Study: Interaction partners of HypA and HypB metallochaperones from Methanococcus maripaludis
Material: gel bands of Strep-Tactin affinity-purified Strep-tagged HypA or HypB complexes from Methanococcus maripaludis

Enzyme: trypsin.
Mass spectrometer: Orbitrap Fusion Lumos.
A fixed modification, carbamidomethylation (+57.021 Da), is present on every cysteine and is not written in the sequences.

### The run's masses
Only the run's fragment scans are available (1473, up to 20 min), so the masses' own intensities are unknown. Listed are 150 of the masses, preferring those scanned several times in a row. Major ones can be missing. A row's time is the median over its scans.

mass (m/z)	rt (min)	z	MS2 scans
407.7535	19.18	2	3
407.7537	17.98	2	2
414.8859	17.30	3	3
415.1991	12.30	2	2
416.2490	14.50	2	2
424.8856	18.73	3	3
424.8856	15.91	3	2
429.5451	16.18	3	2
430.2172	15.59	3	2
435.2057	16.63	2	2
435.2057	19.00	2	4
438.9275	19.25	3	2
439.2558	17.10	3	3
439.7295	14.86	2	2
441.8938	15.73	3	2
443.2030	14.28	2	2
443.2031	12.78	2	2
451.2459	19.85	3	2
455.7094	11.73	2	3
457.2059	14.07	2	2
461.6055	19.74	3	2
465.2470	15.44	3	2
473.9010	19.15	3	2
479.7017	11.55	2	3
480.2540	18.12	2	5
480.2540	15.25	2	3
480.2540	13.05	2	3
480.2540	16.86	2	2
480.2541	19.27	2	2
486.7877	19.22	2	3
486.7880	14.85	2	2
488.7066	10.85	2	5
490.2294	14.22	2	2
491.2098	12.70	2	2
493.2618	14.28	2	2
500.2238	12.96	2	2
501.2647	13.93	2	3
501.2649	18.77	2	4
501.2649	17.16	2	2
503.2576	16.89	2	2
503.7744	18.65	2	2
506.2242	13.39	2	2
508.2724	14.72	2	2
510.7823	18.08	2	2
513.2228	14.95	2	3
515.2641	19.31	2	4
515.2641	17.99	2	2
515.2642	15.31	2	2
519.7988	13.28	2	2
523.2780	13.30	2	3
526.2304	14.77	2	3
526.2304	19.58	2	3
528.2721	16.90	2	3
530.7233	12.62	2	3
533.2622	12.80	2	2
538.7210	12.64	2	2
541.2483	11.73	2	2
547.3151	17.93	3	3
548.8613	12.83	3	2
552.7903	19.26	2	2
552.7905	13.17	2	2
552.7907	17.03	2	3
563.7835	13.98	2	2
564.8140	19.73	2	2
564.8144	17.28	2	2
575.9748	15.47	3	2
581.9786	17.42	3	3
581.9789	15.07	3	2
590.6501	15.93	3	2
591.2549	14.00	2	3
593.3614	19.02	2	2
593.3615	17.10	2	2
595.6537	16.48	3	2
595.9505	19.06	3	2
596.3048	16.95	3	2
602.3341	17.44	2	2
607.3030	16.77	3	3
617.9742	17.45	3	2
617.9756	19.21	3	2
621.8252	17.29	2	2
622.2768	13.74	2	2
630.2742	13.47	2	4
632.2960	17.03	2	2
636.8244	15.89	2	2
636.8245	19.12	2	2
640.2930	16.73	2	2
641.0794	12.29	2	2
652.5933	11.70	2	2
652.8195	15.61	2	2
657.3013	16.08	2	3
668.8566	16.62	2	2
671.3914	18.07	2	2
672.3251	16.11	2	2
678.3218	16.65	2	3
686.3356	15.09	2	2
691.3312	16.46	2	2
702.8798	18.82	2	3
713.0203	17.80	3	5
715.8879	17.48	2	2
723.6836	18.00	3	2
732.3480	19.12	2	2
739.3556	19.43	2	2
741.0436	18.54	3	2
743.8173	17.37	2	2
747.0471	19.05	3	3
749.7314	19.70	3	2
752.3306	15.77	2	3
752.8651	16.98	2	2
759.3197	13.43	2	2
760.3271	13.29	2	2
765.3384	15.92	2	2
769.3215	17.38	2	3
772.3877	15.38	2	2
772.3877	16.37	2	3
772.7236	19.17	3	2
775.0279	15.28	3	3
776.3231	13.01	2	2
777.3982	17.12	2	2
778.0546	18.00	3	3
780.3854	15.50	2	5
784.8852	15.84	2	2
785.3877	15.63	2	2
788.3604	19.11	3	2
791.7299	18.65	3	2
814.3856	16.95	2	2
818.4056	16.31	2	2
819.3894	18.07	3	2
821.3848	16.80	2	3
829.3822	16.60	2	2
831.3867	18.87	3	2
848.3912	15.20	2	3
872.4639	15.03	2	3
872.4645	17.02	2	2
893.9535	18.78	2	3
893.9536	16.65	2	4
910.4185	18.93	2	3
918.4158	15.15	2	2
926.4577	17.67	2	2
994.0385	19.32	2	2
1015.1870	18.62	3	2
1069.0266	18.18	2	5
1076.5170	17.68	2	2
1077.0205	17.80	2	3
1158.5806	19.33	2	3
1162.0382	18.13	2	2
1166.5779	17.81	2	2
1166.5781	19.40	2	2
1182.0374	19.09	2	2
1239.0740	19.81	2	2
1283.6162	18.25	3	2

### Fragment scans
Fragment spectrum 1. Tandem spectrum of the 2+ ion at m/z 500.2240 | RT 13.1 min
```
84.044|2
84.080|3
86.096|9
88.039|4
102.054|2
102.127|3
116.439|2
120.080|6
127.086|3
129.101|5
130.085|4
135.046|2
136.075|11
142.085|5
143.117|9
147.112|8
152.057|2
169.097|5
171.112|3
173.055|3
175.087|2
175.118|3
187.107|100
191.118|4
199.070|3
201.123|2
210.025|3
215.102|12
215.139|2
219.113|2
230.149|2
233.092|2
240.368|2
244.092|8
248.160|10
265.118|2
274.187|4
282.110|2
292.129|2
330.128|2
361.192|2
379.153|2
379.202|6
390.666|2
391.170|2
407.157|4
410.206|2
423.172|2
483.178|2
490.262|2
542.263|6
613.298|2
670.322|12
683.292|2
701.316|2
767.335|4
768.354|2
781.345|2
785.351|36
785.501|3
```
Best hit: DVDGAYMTK 0.99
From: Keratin, type II cytoskeletal 1 (KRT1, P04264, Homo sapiens) (or a close relative), a common contaminant
Fragment ions: 84.080 is immonium K-NH3 | 88.039 is a1 | 129.101 is y1-H2O | 130.085 is y1-NH3 | 136.075 is immonium Y | 147.112 is y1 | 173.055 is int. DG | 187.107 is a2 | 215.102 is b2 | 230.149 is y2-H2O | 244.092 is int. DGA | 248.160 is y2 | 292.129 is int. GAY | 330.128 is b3 | 361.192 is y3-H2O | 379.202 is y3 | 407.157 is int. DGAY | 423.172 is int. GAYM | 542.263 is y4 | 613.298 is y5 | 670.322 is y6 | 767.335 is y7-H2O | 785.351 is y7

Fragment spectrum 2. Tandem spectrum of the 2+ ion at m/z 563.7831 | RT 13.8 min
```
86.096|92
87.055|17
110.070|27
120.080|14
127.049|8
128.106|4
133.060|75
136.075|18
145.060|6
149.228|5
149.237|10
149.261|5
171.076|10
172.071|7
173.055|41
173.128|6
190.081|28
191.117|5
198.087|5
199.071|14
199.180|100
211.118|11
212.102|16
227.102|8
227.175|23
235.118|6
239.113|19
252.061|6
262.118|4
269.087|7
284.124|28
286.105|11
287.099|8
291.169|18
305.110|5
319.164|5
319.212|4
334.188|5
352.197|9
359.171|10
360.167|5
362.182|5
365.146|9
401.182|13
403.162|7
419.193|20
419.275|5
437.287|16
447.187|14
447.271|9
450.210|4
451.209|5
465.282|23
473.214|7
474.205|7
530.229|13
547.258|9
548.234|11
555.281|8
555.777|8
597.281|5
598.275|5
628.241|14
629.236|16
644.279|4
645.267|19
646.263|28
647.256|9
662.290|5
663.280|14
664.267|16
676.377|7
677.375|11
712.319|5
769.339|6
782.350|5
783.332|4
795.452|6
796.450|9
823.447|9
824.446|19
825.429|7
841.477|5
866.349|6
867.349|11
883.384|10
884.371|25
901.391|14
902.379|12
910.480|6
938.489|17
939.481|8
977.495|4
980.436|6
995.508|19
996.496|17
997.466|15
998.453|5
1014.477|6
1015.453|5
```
Best hit: IITHPNFNGN 0.99
From: Trypsin (P00761, Sus scrofa), a common contaminant
Fragment ions: 86.096 is immonium L/I | 87.055 is immonium N | 110.070 is immonium H | 120.080 is immonium F | 133.060 is y1 | 172.071 is y2-H2O | 173.055 is y2-NH3 | 190.081 is y2 | 199.180 is a2 | 227.175 is b2 | 287.099 is y3-NH3 | 334.188 is int. ITH-H2O | 352.197 is int. ITH | 359.171 is int. PNF | 437.287 is a4 | 447.271 is b4-H2O | 450.210 is int. THPN | 465.282 is b4 | 473.214 is int. PNFN | 645.267 is y6-NH3 | 662.290 is y6 | 676.377 is b6 | 795.452 is a7 | 823.447 is b7

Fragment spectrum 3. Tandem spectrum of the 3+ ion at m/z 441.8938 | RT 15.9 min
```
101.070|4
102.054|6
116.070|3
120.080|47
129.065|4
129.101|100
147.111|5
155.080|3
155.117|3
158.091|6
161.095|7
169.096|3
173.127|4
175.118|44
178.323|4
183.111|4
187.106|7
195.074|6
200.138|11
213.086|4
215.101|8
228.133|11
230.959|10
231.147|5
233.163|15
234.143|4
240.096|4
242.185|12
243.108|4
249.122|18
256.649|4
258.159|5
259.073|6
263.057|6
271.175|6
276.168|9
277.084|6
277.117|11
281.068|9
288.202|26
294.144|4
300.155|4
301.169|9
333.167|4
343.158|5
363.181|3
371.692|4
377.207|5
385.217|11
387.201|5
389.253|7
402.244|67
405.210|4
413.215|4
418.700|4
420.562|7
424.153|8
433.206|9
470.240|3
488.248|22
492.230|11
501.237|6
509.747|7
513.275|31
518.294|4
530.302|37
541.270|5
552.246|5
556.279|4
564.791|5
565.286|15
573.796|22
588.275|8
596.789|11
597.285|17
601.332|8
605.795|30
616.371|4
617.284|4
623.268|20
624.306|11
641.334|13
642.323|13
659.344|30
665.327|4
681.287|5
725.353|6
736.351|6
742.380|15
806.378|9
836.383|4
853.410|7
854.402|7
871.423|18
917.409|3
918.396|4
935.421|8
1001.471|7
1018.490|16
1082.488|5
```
Best hit: IKFEM[Oxidation]EQNLR 0.99
From: Keratin, type I cytoskeletal 9 (KRT9, P35527, Homo sapiens) (or a close relative), a common contaminant
Fragment ions: 101.070 is immonium Q | 102.054 is immonium E | 120.080 is immonium F | 158.091 is y1-NH3 | 175.118 is y1 | 200.138 is int. NL-CO | 228.133 is int. NL | 242.185 is b2 | 243.108 is int. QN | 249.122 is int. FE-CO | 259.073 is int. EM[Oxidation]-H2O | 271.175 is y2-NH3 | 276.168 is int. KF | 277.084 is int. EM[Oxidation] | 277.117 is int. FE | 288.202 is y2 | 333.167 is b5 2+ | 385.217 is y3-NH3 | 387.201 is int. KFE-H2O | 389.253 is b3 | 402.244 is y3 | 405.210 is int. KFE | 420.562 is prec-CH4SO 3+ | 424.153 is int. FEM[Oxidation] | 513.275 is y4-NH3 | 518.294 is b4 | 530.302 is y4 | 552.246 is int. KFEM[Oxidation] | 573.796 is y9-CH4SO 2+ | 596.789 is y9-H2O 2+ | 597.285 is y9-NH3 2+ | 601.332 is b5-CH4SO | 605.795 is y9 2+ | 641.334 is y5-H2O | 642.323 is y5-NH3 | 659.344 is y5 | 665.327 is b5 | 742.380 is y6-CH4SO | 806.378 is y6 | 871.423 is y7-CH4SO | 917.409 is y7-H2O | 918.396 is y7-NH3 | 935.421 is y7 | 1018.490 is y8-CH4SO | 1082.488 is y8

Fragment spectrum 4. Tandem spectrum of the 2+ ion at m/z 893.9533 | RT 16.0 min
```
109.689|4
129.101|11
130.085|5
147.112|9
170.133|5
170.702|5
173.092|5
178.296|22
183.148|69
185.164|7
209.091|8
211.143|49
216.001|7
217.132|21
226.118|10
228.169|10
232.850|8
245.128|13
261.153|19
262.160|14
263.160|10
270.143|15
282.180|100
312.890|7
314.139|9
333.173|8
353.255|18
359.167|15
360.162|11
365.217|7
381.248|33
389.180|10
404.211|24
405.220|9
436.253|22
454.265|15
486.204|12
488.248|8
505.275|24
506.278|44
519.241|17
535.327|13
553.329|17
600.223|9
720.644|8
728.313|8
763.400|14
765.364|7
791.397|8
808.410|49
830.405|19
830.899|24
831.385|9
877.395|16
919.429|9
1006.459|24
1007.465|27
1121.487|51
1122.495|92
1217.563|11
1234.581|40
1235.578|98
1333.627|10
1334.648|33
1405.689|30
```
Best hit: TAPIAVLDSEASLDAADK 0.99
From: S-layer protein (slp, Q6M088)
Fragment ions: 129.101 is y1-H2O | 130.085 is y1-NH3 | 147.112 is y1 | 173.092 is b2 | 270.143 is b3 | 282.180 is int. API | 333.173 is y3 | 365.217 is b4-H2O | 381.248 is int. PIAV | 404.211 is y4 | 436.253 is b5-H2O | 454.265 is b5 | 519.241 is y5 | 535.327 is b6-H2O | 553.329 is b6 | 919.429 is y9 | 1006.459 is y10 | 1007.465 is y10 isotope | 1121.487 is y11 | 1234.581 is y12 | 1333.627 is y13

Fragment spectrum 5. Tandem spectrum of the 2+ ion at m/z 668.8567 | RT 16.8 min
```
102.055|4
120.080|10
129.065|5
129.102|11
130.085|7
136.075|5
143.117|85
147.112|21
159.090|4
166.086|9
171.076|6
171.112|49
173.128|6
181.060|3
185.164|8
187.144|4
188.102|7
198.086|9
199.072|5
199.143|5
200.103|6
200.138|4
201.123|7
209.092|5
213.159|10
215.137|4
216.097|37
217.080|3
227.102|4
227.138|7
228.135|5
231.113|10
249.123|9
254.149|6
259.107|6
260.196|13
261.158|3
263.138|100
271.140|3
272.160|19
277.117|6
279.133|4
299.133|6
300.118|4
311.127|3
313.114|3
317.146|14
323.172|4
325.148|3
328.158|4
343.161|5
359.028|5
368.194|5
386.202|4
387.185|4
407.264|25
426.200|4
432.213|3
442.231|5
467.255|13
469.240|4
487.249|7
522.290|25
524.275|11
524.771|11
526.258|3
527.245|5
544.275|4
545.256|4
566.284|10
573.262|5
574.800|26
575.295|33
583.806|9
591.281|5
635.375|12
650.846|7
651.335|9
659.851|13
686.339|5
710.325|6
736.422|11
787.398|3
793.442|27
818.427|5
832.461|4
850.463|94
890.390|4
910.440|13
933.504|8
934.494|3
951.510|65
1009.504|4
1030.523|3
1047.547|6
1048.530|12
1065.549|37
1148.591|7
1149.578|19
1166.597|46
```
Best hit: AVTNTGGTIDFLK 0.99
From: S-layer protein (TIGR01564 family) (MMP0569, Q6LZQ5)
Fragment ions: 120.080 is immonium F | 129.102 is y1-H2O | 130.085 is y1-NH3 | 143.117 is a2 | 147.112 is y1 | 171.112 is b2 | 173.128 is int. VT-CO | 187.144 is int. TI-CO | 188.102 is int. TN-CO | 198.086 is int. TN-H2O | 201.123 is int. VT | 215.137 is int. TI | 216.097 is int. TN | 254.149 is b3-H2O | 260.196 is y2 | 261.158 is int. FL | 272.160 is b3 | 299.133 is int. TNT-H2O | 317.146 is int. TNT | 368.194 is b4-H2O | 386.202 is b4 | 387.185 is int. GTID | 407.264 is y3 | 467.255 is y9-H2O 2+ | 469.240 is b5-H2O | 487.249 is b5 | 522.290 is y4 | 524.275 is y10-H2O 2+ | 524.771 is y10-NH3 2+ | 526.258 is b6-H2O | 527.245 is b6-NH3 | 544.275 is b6 | 574.800 is y11-H2O 2+ | 575.295 is y11-NH3 2+ | 583.806 is y11 2+ | 635.375 is y5 | 659.851 is prec-H2O 2+ | 736.422 is y6 | 793.442 is y7 | 832.461 is y8-H2O | 850.463 is y8 | 933.504 is y9-H2O | 934.494 is y9-NH3 | 951.510 is y9 | 1047.547 is y10-H2O | 1048.530 is y10-NH3 | 1065.549 is y10 | 1148.591 is y11-H2O | 1149.578 is y11-NH3 | 1166.597 is y11

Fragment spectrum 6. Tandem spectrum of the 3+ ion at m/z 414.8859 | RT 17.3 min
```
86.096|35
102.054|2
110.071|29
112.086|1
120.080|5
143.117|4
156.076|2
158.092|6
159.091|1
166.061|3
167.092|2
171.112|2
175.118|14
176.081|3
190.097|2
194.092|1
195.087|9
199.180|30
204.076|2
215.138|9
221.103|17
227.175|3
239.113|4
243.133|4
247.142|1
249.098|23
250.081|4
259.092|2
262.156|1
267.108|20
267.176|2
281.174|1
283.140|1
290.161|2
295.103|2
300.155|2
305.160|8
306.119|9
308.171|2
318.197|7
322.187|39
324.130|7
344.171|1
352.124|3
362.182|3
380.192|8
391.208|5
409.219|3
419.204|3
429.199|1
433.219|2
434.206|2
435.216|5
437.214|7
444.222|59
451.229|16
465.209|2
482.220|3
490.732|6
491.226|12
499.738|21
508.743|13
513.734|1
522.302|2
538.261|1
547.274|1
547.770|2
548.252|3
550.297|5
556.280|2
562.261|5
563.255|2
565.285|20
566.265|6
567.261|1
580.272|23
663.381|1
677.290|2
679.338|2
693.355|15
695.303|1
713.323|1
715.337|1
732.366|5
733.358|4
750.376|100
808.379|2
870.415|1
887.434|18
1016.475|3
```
Best hit: LIEHGLEEFR 0.99
From: Ribonucleoside-triphosphate reductase (HNP97_001646, A0A7J9S1K7)
Fragment ions: 86.096 is immonium L/I | 102.054 is immonium E | 110.071 is immonium H | 112.086 is immonium R-NH3 | 120.080 is immonium F | 143.117 is int. GL-CO | 158.092 is y1-NH3 | 167.092 is int. HG-CO | 171.112 is int. GL | 175.118 is y1 | 195.087 is int. HG | 199.180 is a2 | 215.138 is int. IE-CO | 227.175 is b2 | 239.113 is int. EH-CO | 243.133 is int. IE | 247.142 is b4 2+ | 249.098 is int. EH-H2O | 259.092 is int. EE | 267.108 is int. EH | 300.155 is int. GLE | 305.160 is y2-NH3 | 306.119 is int. EHG-H2O | 308.171 is int. HGL | 322.187 is y2 | 324.130 is int. EHG | 362.182 is int. IEH-H2O | 380.192 is int. IEH | 429.199 is int. GLEE | 433.219 is y3-H2O | 434.206 is y3-NH3 | 435.216 is y7-H2O 2+ | 437.214 is int. IEHG | 444.222 is y7 2+ | 451.229 is y3 | 499.738 is y8-H2O 2+ | 508.743 is y8 2+ | 522.302 is a5 | 550.297 is b5 | 556.280 is y9-H2O 2+ | 562.261 is y4-H2O | 565.285 is y9 2+ | 580.272 is y4 | 663.381 is b6 | 693.355 is y5 | 732.366 is y6-H2O | 750.376 is y6 | 870.415 is y7-NH3 | 887.434 is y7 | 1016.475 is y8

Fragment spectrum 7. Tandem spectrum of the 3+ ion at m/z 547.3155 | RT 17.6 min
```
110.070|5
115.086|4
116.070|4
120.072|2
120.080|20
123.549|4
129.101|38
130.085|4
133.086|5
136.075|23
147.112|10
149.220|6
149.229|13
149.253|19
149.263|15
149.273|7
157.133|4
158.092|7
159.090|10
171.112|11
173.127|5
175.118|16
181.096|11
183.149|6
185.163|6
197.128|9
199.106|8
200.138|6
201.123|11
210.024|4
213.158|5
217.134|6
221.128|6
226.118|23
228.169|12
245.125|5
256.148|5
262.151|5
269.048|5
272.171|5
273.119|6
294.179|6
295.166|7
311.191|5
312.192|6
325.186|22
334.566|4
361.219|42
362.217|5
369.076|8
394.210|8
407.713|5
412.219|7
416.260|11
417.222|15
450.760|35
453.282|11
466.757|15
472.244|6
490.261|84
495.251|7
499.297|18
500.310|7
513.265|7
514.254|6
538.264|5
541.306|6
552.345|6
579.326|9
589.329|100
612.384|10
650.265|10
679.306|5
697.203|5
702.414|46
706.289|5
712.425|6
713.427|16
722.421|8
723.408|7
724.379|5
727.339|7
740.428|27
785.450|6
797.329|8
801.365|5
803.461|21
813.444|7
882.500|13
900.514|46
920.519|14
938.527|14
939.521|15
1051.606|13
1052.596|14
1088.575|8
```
Best hit: KVPQVSTPTLVEVSR 0.99
From: Albumin (ALB, P02768, Homo sapiens), a common contaminant
Fragment ions: 158.092 is y1-NH3 | 171.112 is int. TP-CO | 175.118 is y1 | 181.096 is int. TP-H2O | 185.163 is int. LV-CO | 197.128 is int. VP | 199.106 is int. TP | 213.158 is int. LV | 226.118 is int. PQ | 228.169 is b2 | 245.125 is y2-NH3 | 262.151 is y2 | 294.179 is int. PTL-H2O | 295.166 is y5 2+ | 311.191 is b6-H2O 2+ | 312.192 is int. PTL | 325.186 is int. VPQ | 361.219 is y3 | 412.219 is int. PQVS | 450.760 is y8 2+ | 453.282 is b4 | 472.244 is y4-H2O | 490.261 is y4 | 513.265 is int. PQVST | 541.306 is prec-H2O 3+ | 552.345 is b5 | 589.329 is y5 | 702.414 is y6 | 722.421 is b7-H2O | 723.408 is b7-NH3 | 740.428 is b7 | 785.450 is y7-H2O | 803.461 is y7 | 882.500 is y8-H2O | 900.514 is y8 | 920.519 is b9-H2O | 938.527 is b9 | 1051.606 is b10

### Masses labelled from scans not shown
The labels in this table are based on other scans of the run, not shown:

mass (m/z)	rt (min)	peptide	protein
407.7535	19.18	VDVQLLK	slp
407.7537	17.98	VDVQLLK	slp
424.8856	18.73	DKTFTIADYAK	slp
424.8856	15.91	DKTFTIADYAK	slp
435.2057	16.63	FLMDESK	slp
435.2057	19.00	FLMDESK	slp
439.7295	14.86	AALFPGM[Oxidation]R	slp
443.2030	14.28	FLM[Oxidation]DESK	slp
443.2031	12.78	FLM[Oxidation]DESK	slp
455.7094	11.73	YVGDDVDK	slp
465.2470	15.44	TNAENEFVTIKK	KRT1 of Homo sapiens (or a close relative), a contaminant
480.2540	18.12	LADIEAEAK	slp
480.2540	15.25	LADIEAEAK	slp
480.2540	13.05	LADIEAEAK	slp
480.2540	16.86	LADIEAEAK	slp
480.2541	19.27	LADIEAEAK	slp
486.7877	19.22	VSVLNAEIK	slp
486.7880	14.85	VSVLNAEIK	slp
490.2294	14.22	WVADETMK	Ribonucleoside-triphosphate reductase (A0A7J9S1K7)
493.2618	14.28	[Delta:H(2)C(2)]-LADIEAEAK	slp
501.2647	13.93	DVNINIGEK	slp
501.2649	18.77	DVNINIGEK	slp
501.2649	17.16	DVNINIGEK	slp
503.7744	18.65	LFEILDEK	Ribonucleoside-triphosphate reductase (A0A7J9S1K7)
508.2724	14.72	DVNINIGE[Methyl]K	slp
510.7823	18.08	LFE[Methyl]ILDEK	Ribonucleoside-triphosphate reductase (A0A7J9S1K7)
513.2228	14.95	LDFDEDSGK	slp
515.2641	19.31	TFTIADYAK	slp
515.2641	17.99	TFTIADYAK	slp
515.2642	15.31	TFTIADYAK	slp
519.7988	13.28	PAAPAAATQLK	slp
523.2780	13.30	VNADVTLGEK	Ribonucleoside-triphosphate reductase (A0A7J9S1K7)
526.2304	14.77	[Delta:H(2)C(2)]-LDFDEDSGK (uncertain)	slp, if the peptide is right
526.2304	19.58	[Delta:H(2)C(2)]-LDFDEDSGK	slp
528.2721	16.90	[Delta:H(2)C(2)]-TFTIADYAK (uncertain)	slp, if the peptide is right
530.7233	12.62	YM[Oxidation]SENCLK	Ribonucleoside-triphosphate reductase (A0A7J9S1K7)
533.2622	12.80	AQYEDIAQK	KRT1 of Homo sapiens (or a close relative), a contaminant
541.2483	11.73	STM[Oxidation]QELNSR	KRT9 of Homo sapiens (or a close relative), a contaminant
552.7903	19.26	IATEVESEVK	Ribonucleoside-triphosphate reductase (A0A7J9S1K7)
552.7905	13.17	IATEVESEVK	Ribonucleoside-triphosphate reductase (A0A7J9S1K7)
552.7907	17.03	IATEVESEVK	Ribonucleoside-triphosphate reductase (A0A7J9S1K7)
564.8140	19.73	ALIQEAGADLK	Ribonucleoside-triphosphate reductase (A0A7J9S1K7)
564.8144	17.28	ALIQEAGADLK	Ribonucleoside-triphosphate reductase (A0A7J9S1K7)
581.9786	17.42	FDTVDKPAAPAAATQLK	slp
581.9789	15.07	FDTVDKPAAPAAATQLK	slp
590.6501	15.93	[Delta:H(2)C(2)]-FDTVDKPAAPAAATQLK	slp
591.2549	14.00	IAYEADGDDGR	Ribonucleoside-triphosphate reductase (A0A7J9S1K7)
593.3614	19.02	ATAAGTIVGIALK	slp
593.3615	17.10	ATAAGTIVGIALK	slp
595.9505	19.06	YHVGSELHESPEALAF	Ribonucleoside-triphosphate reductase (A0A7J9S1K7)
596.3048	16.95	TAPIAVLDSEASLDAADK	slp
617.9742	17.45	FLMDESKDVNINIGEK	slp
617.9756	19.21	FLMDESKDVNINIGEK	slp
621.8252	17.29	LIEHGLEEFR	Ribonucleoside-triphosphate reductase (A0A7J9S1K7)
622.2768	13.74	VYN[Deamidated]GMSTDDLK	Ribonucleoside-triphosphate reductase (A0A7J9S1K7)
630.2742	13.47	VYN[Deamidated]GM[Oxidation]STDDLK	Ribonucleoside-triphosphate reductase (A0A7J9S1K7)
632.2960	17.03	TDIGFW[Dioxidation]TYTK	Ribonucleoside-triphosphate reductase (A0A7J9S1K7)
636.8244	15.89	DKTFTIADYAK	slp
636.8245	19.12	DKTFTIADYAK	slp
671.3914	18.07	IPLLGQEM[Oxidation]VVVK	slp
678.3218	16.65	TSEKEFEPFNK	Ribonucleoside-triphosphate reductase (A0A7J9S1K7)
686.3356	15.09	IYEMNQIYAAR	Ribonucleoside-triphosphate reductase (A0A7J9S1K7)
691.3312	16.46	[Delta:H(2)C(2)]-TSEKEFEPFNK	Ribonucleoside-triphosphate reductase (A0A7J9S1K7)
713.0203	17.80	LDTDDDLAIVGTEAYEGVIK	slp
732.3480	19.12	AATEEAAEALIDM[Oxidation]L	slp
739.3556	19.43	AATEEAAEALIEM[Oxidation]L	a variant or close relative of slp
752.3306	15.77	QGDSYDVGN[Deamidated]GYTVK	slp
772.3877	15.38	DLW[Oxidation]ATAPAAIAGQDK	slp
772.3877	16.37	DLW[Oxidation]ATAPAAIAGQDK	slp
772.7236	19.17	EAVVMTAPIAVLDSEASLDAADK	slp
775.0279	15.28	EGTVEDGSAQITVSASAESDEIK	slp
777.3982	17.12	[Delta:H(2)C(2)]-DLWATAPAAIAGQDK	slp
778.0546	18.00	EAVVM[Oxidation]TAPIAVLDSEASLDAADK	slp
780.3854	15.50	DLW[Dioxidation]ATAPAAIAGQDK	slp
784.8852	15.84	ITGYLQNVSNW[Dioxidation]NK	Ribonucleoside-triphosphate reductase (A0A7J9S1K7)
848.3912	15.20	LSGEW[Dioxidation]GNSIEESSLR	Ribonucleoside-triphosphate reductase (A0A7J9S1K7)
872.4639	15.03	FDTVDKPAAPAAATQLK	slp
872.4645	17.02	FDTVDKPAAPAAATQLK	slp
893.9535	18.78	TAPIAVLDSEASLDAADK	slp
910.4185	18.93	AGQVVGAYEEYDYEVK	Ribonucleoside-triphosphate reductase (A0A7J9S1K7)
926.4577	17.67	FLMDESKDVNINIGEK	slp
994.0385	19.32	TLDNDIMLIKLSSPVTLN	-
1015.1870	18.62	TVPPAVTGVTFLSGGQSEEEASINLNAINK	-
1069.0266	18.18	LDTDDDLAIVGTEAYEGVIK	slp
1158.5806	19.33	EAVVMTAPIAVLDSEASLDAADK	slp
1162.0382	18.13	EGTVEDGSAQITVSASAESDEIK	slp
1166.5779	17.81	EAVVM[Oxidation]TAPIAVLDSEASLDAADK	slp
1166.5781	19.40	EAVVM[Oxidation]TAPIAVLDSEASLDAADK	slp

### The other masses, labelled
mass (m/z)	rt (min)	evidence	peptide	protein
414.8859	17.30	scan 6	LIEHGLEEFR	Ribonucleoside-triphosphate reductase (A0A7J9S1K7)
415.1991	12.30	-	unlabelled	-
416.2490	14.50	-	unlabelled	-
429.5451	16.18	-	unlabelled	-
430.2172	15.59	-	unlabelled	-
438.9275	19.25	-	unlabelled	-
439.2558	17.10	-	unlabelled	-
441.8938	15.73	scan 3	IKFEM[Oxidation]EQNLR	KRT9 of Homo sapiens (or a close relative), a contaminant
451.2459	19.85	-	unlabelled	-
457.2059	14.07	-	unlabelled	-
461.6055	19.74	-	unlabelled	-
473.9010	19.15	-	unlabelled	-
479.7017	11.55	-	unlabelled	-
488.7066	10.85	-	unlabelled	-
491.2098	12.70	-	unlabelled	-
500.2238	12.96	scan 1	DVDGAYMTK	KRT1 of Homo sapiens (or a close relative), a contaminant
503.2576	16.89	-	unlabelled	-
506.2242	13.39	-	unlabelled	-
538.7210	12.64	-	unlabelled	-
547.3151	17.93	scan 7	KVPQVSTPTLVEVSR	ALB of Homo sapiens, a contaminant
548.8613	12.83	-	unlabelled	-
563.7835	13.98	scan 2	IITHPNFNGN	Trypsin (P00761) of Sus scrofa, a contaminant
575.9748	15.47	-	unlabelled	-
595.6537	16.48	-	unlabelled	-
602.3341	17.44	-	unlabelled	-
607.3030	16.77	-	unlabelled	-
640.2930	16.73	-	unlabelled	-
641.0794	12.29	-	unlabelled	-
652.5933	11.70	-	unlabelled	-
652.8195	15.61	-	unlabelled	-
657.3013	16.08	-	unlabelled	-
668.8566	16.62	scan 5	AVTNTGGTIDFLK	S-layer protein (TIGR01564 family) (Q6LZQ5)
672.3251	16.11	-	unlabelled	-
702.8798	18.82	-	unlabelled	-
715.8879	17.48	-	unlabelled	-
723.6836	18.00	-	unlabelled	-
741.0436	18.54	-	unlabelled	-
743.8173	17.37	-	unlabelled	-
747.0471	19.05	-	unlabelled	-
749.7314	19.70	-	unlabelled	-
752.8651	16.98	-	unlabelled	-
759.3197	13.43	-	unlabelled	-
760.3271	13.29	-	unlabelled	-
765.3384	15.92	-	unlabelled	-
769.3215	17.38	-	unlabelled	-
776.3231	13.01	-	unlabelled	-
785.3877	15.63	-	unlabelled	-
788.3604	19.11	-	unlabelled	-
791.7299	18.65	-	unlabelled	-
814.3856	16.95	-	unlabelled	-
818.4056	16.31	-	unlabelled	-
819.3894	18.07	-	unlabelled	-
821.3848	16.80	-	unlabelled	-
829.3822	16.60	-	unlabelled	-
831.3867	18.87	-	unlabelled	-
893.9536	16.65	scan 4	TAPIAVLDSEASLDAADK	slp
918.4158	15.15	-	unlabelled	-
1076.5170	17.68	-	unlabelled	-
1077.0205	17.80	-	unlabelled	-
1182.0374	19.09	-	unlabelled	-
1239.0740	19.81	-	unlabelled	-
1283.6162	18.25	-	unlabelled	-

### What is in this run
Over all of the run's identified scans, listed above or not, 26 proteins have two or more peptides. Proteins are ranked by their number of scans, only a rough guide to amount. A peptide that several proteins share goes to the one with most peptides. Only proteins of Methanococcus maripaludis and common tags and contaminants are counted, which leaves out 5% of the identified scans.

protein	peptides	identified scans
S-layer protein (slp, Q6M088)	46	227
Ribonucleoside-triphosphate reductase (HNP97_001646, A0A7J9S1K7)	46	124
Keratin, type II cytoskeletal 1 (KRT1, P04264, Homo sapiens), a common contaminant	22	31
Keratin, type I cytoskeletal 9 (KRT9, P35527, Homo sapiens), a common contaminant	14	19
RNA binding S1 (MMP1127, Q6LY64)	15	16
Trypsin (P00761, Sus scrofa), a common contaminant	9	15
Keratin, type I cytoskeletal 10 (KRT10, P13645, Homo sapiens), a common contaminant	12	12
Methanogen extracellular protein (TIGR04279 family) (MMP0369, Q6M0A2)	9	10
S-layer protein (TIGR01564 family) (MMP0569, Q6LZQ5)	9	10
Elongation factor 2 (fusA, Q6LXI2)	9	9
Keratin, type II cytoskeletal 2 epidermal (KRT2, P35908, Homo sapiens), a common contaminant	9	9
acetate--CoA ligase (ADP-forming) (acd, Q6M0L7)	7	7
Keratin, type II cytoskeletal 5 (KRT5, P13647, Homo sapiens), a common contaminant	6	6
Albumin (ALB, P02769, Bos taurus), a common contaminant	5	6
Protease 1 (P15636, Achromobacter lyticus), a common contaminant	3	6
Replicative DNA helicase Mcm (HNP85_001465, A0A8T4CM71)	5	5
Archaeal Rqc2 homolog aRqcH (rqcH, Q6LYG3)	4	5
Albumin (ALB, P02768, Homo sapiens), a common contaminant	2	4
H(2)/formate:CoB-CoM heterodisulfide,ferredoxin reductase subunit A (hdrA, Q6LWL2)	3	3
Transitional endoplasmic reticulum ATPase (HNP88_000152, A0A7J9P876)	3	3
Replicative DNA helicase Mcm (HNP85_000730, A0A7J9NUB6)	3	3
A-type ATP synthase subunit I (atpI, Q6LYF2)	3	3
Keratin, type II cytoskeletal 6A (KRT6A, P02538, Homo sapiens), a common contaminant	2	2
Keratin, type I cytoskeletal 14 (KRT14, P02533, Homo sapiens), a common contaminant	2	2
Putative DNA helicase (HNP90_000411, A0A7J9PEK3)	2	2
DNA-directed RNA polymerase subunit beta (rpoB_1, A0A2L1CBX1)	2	2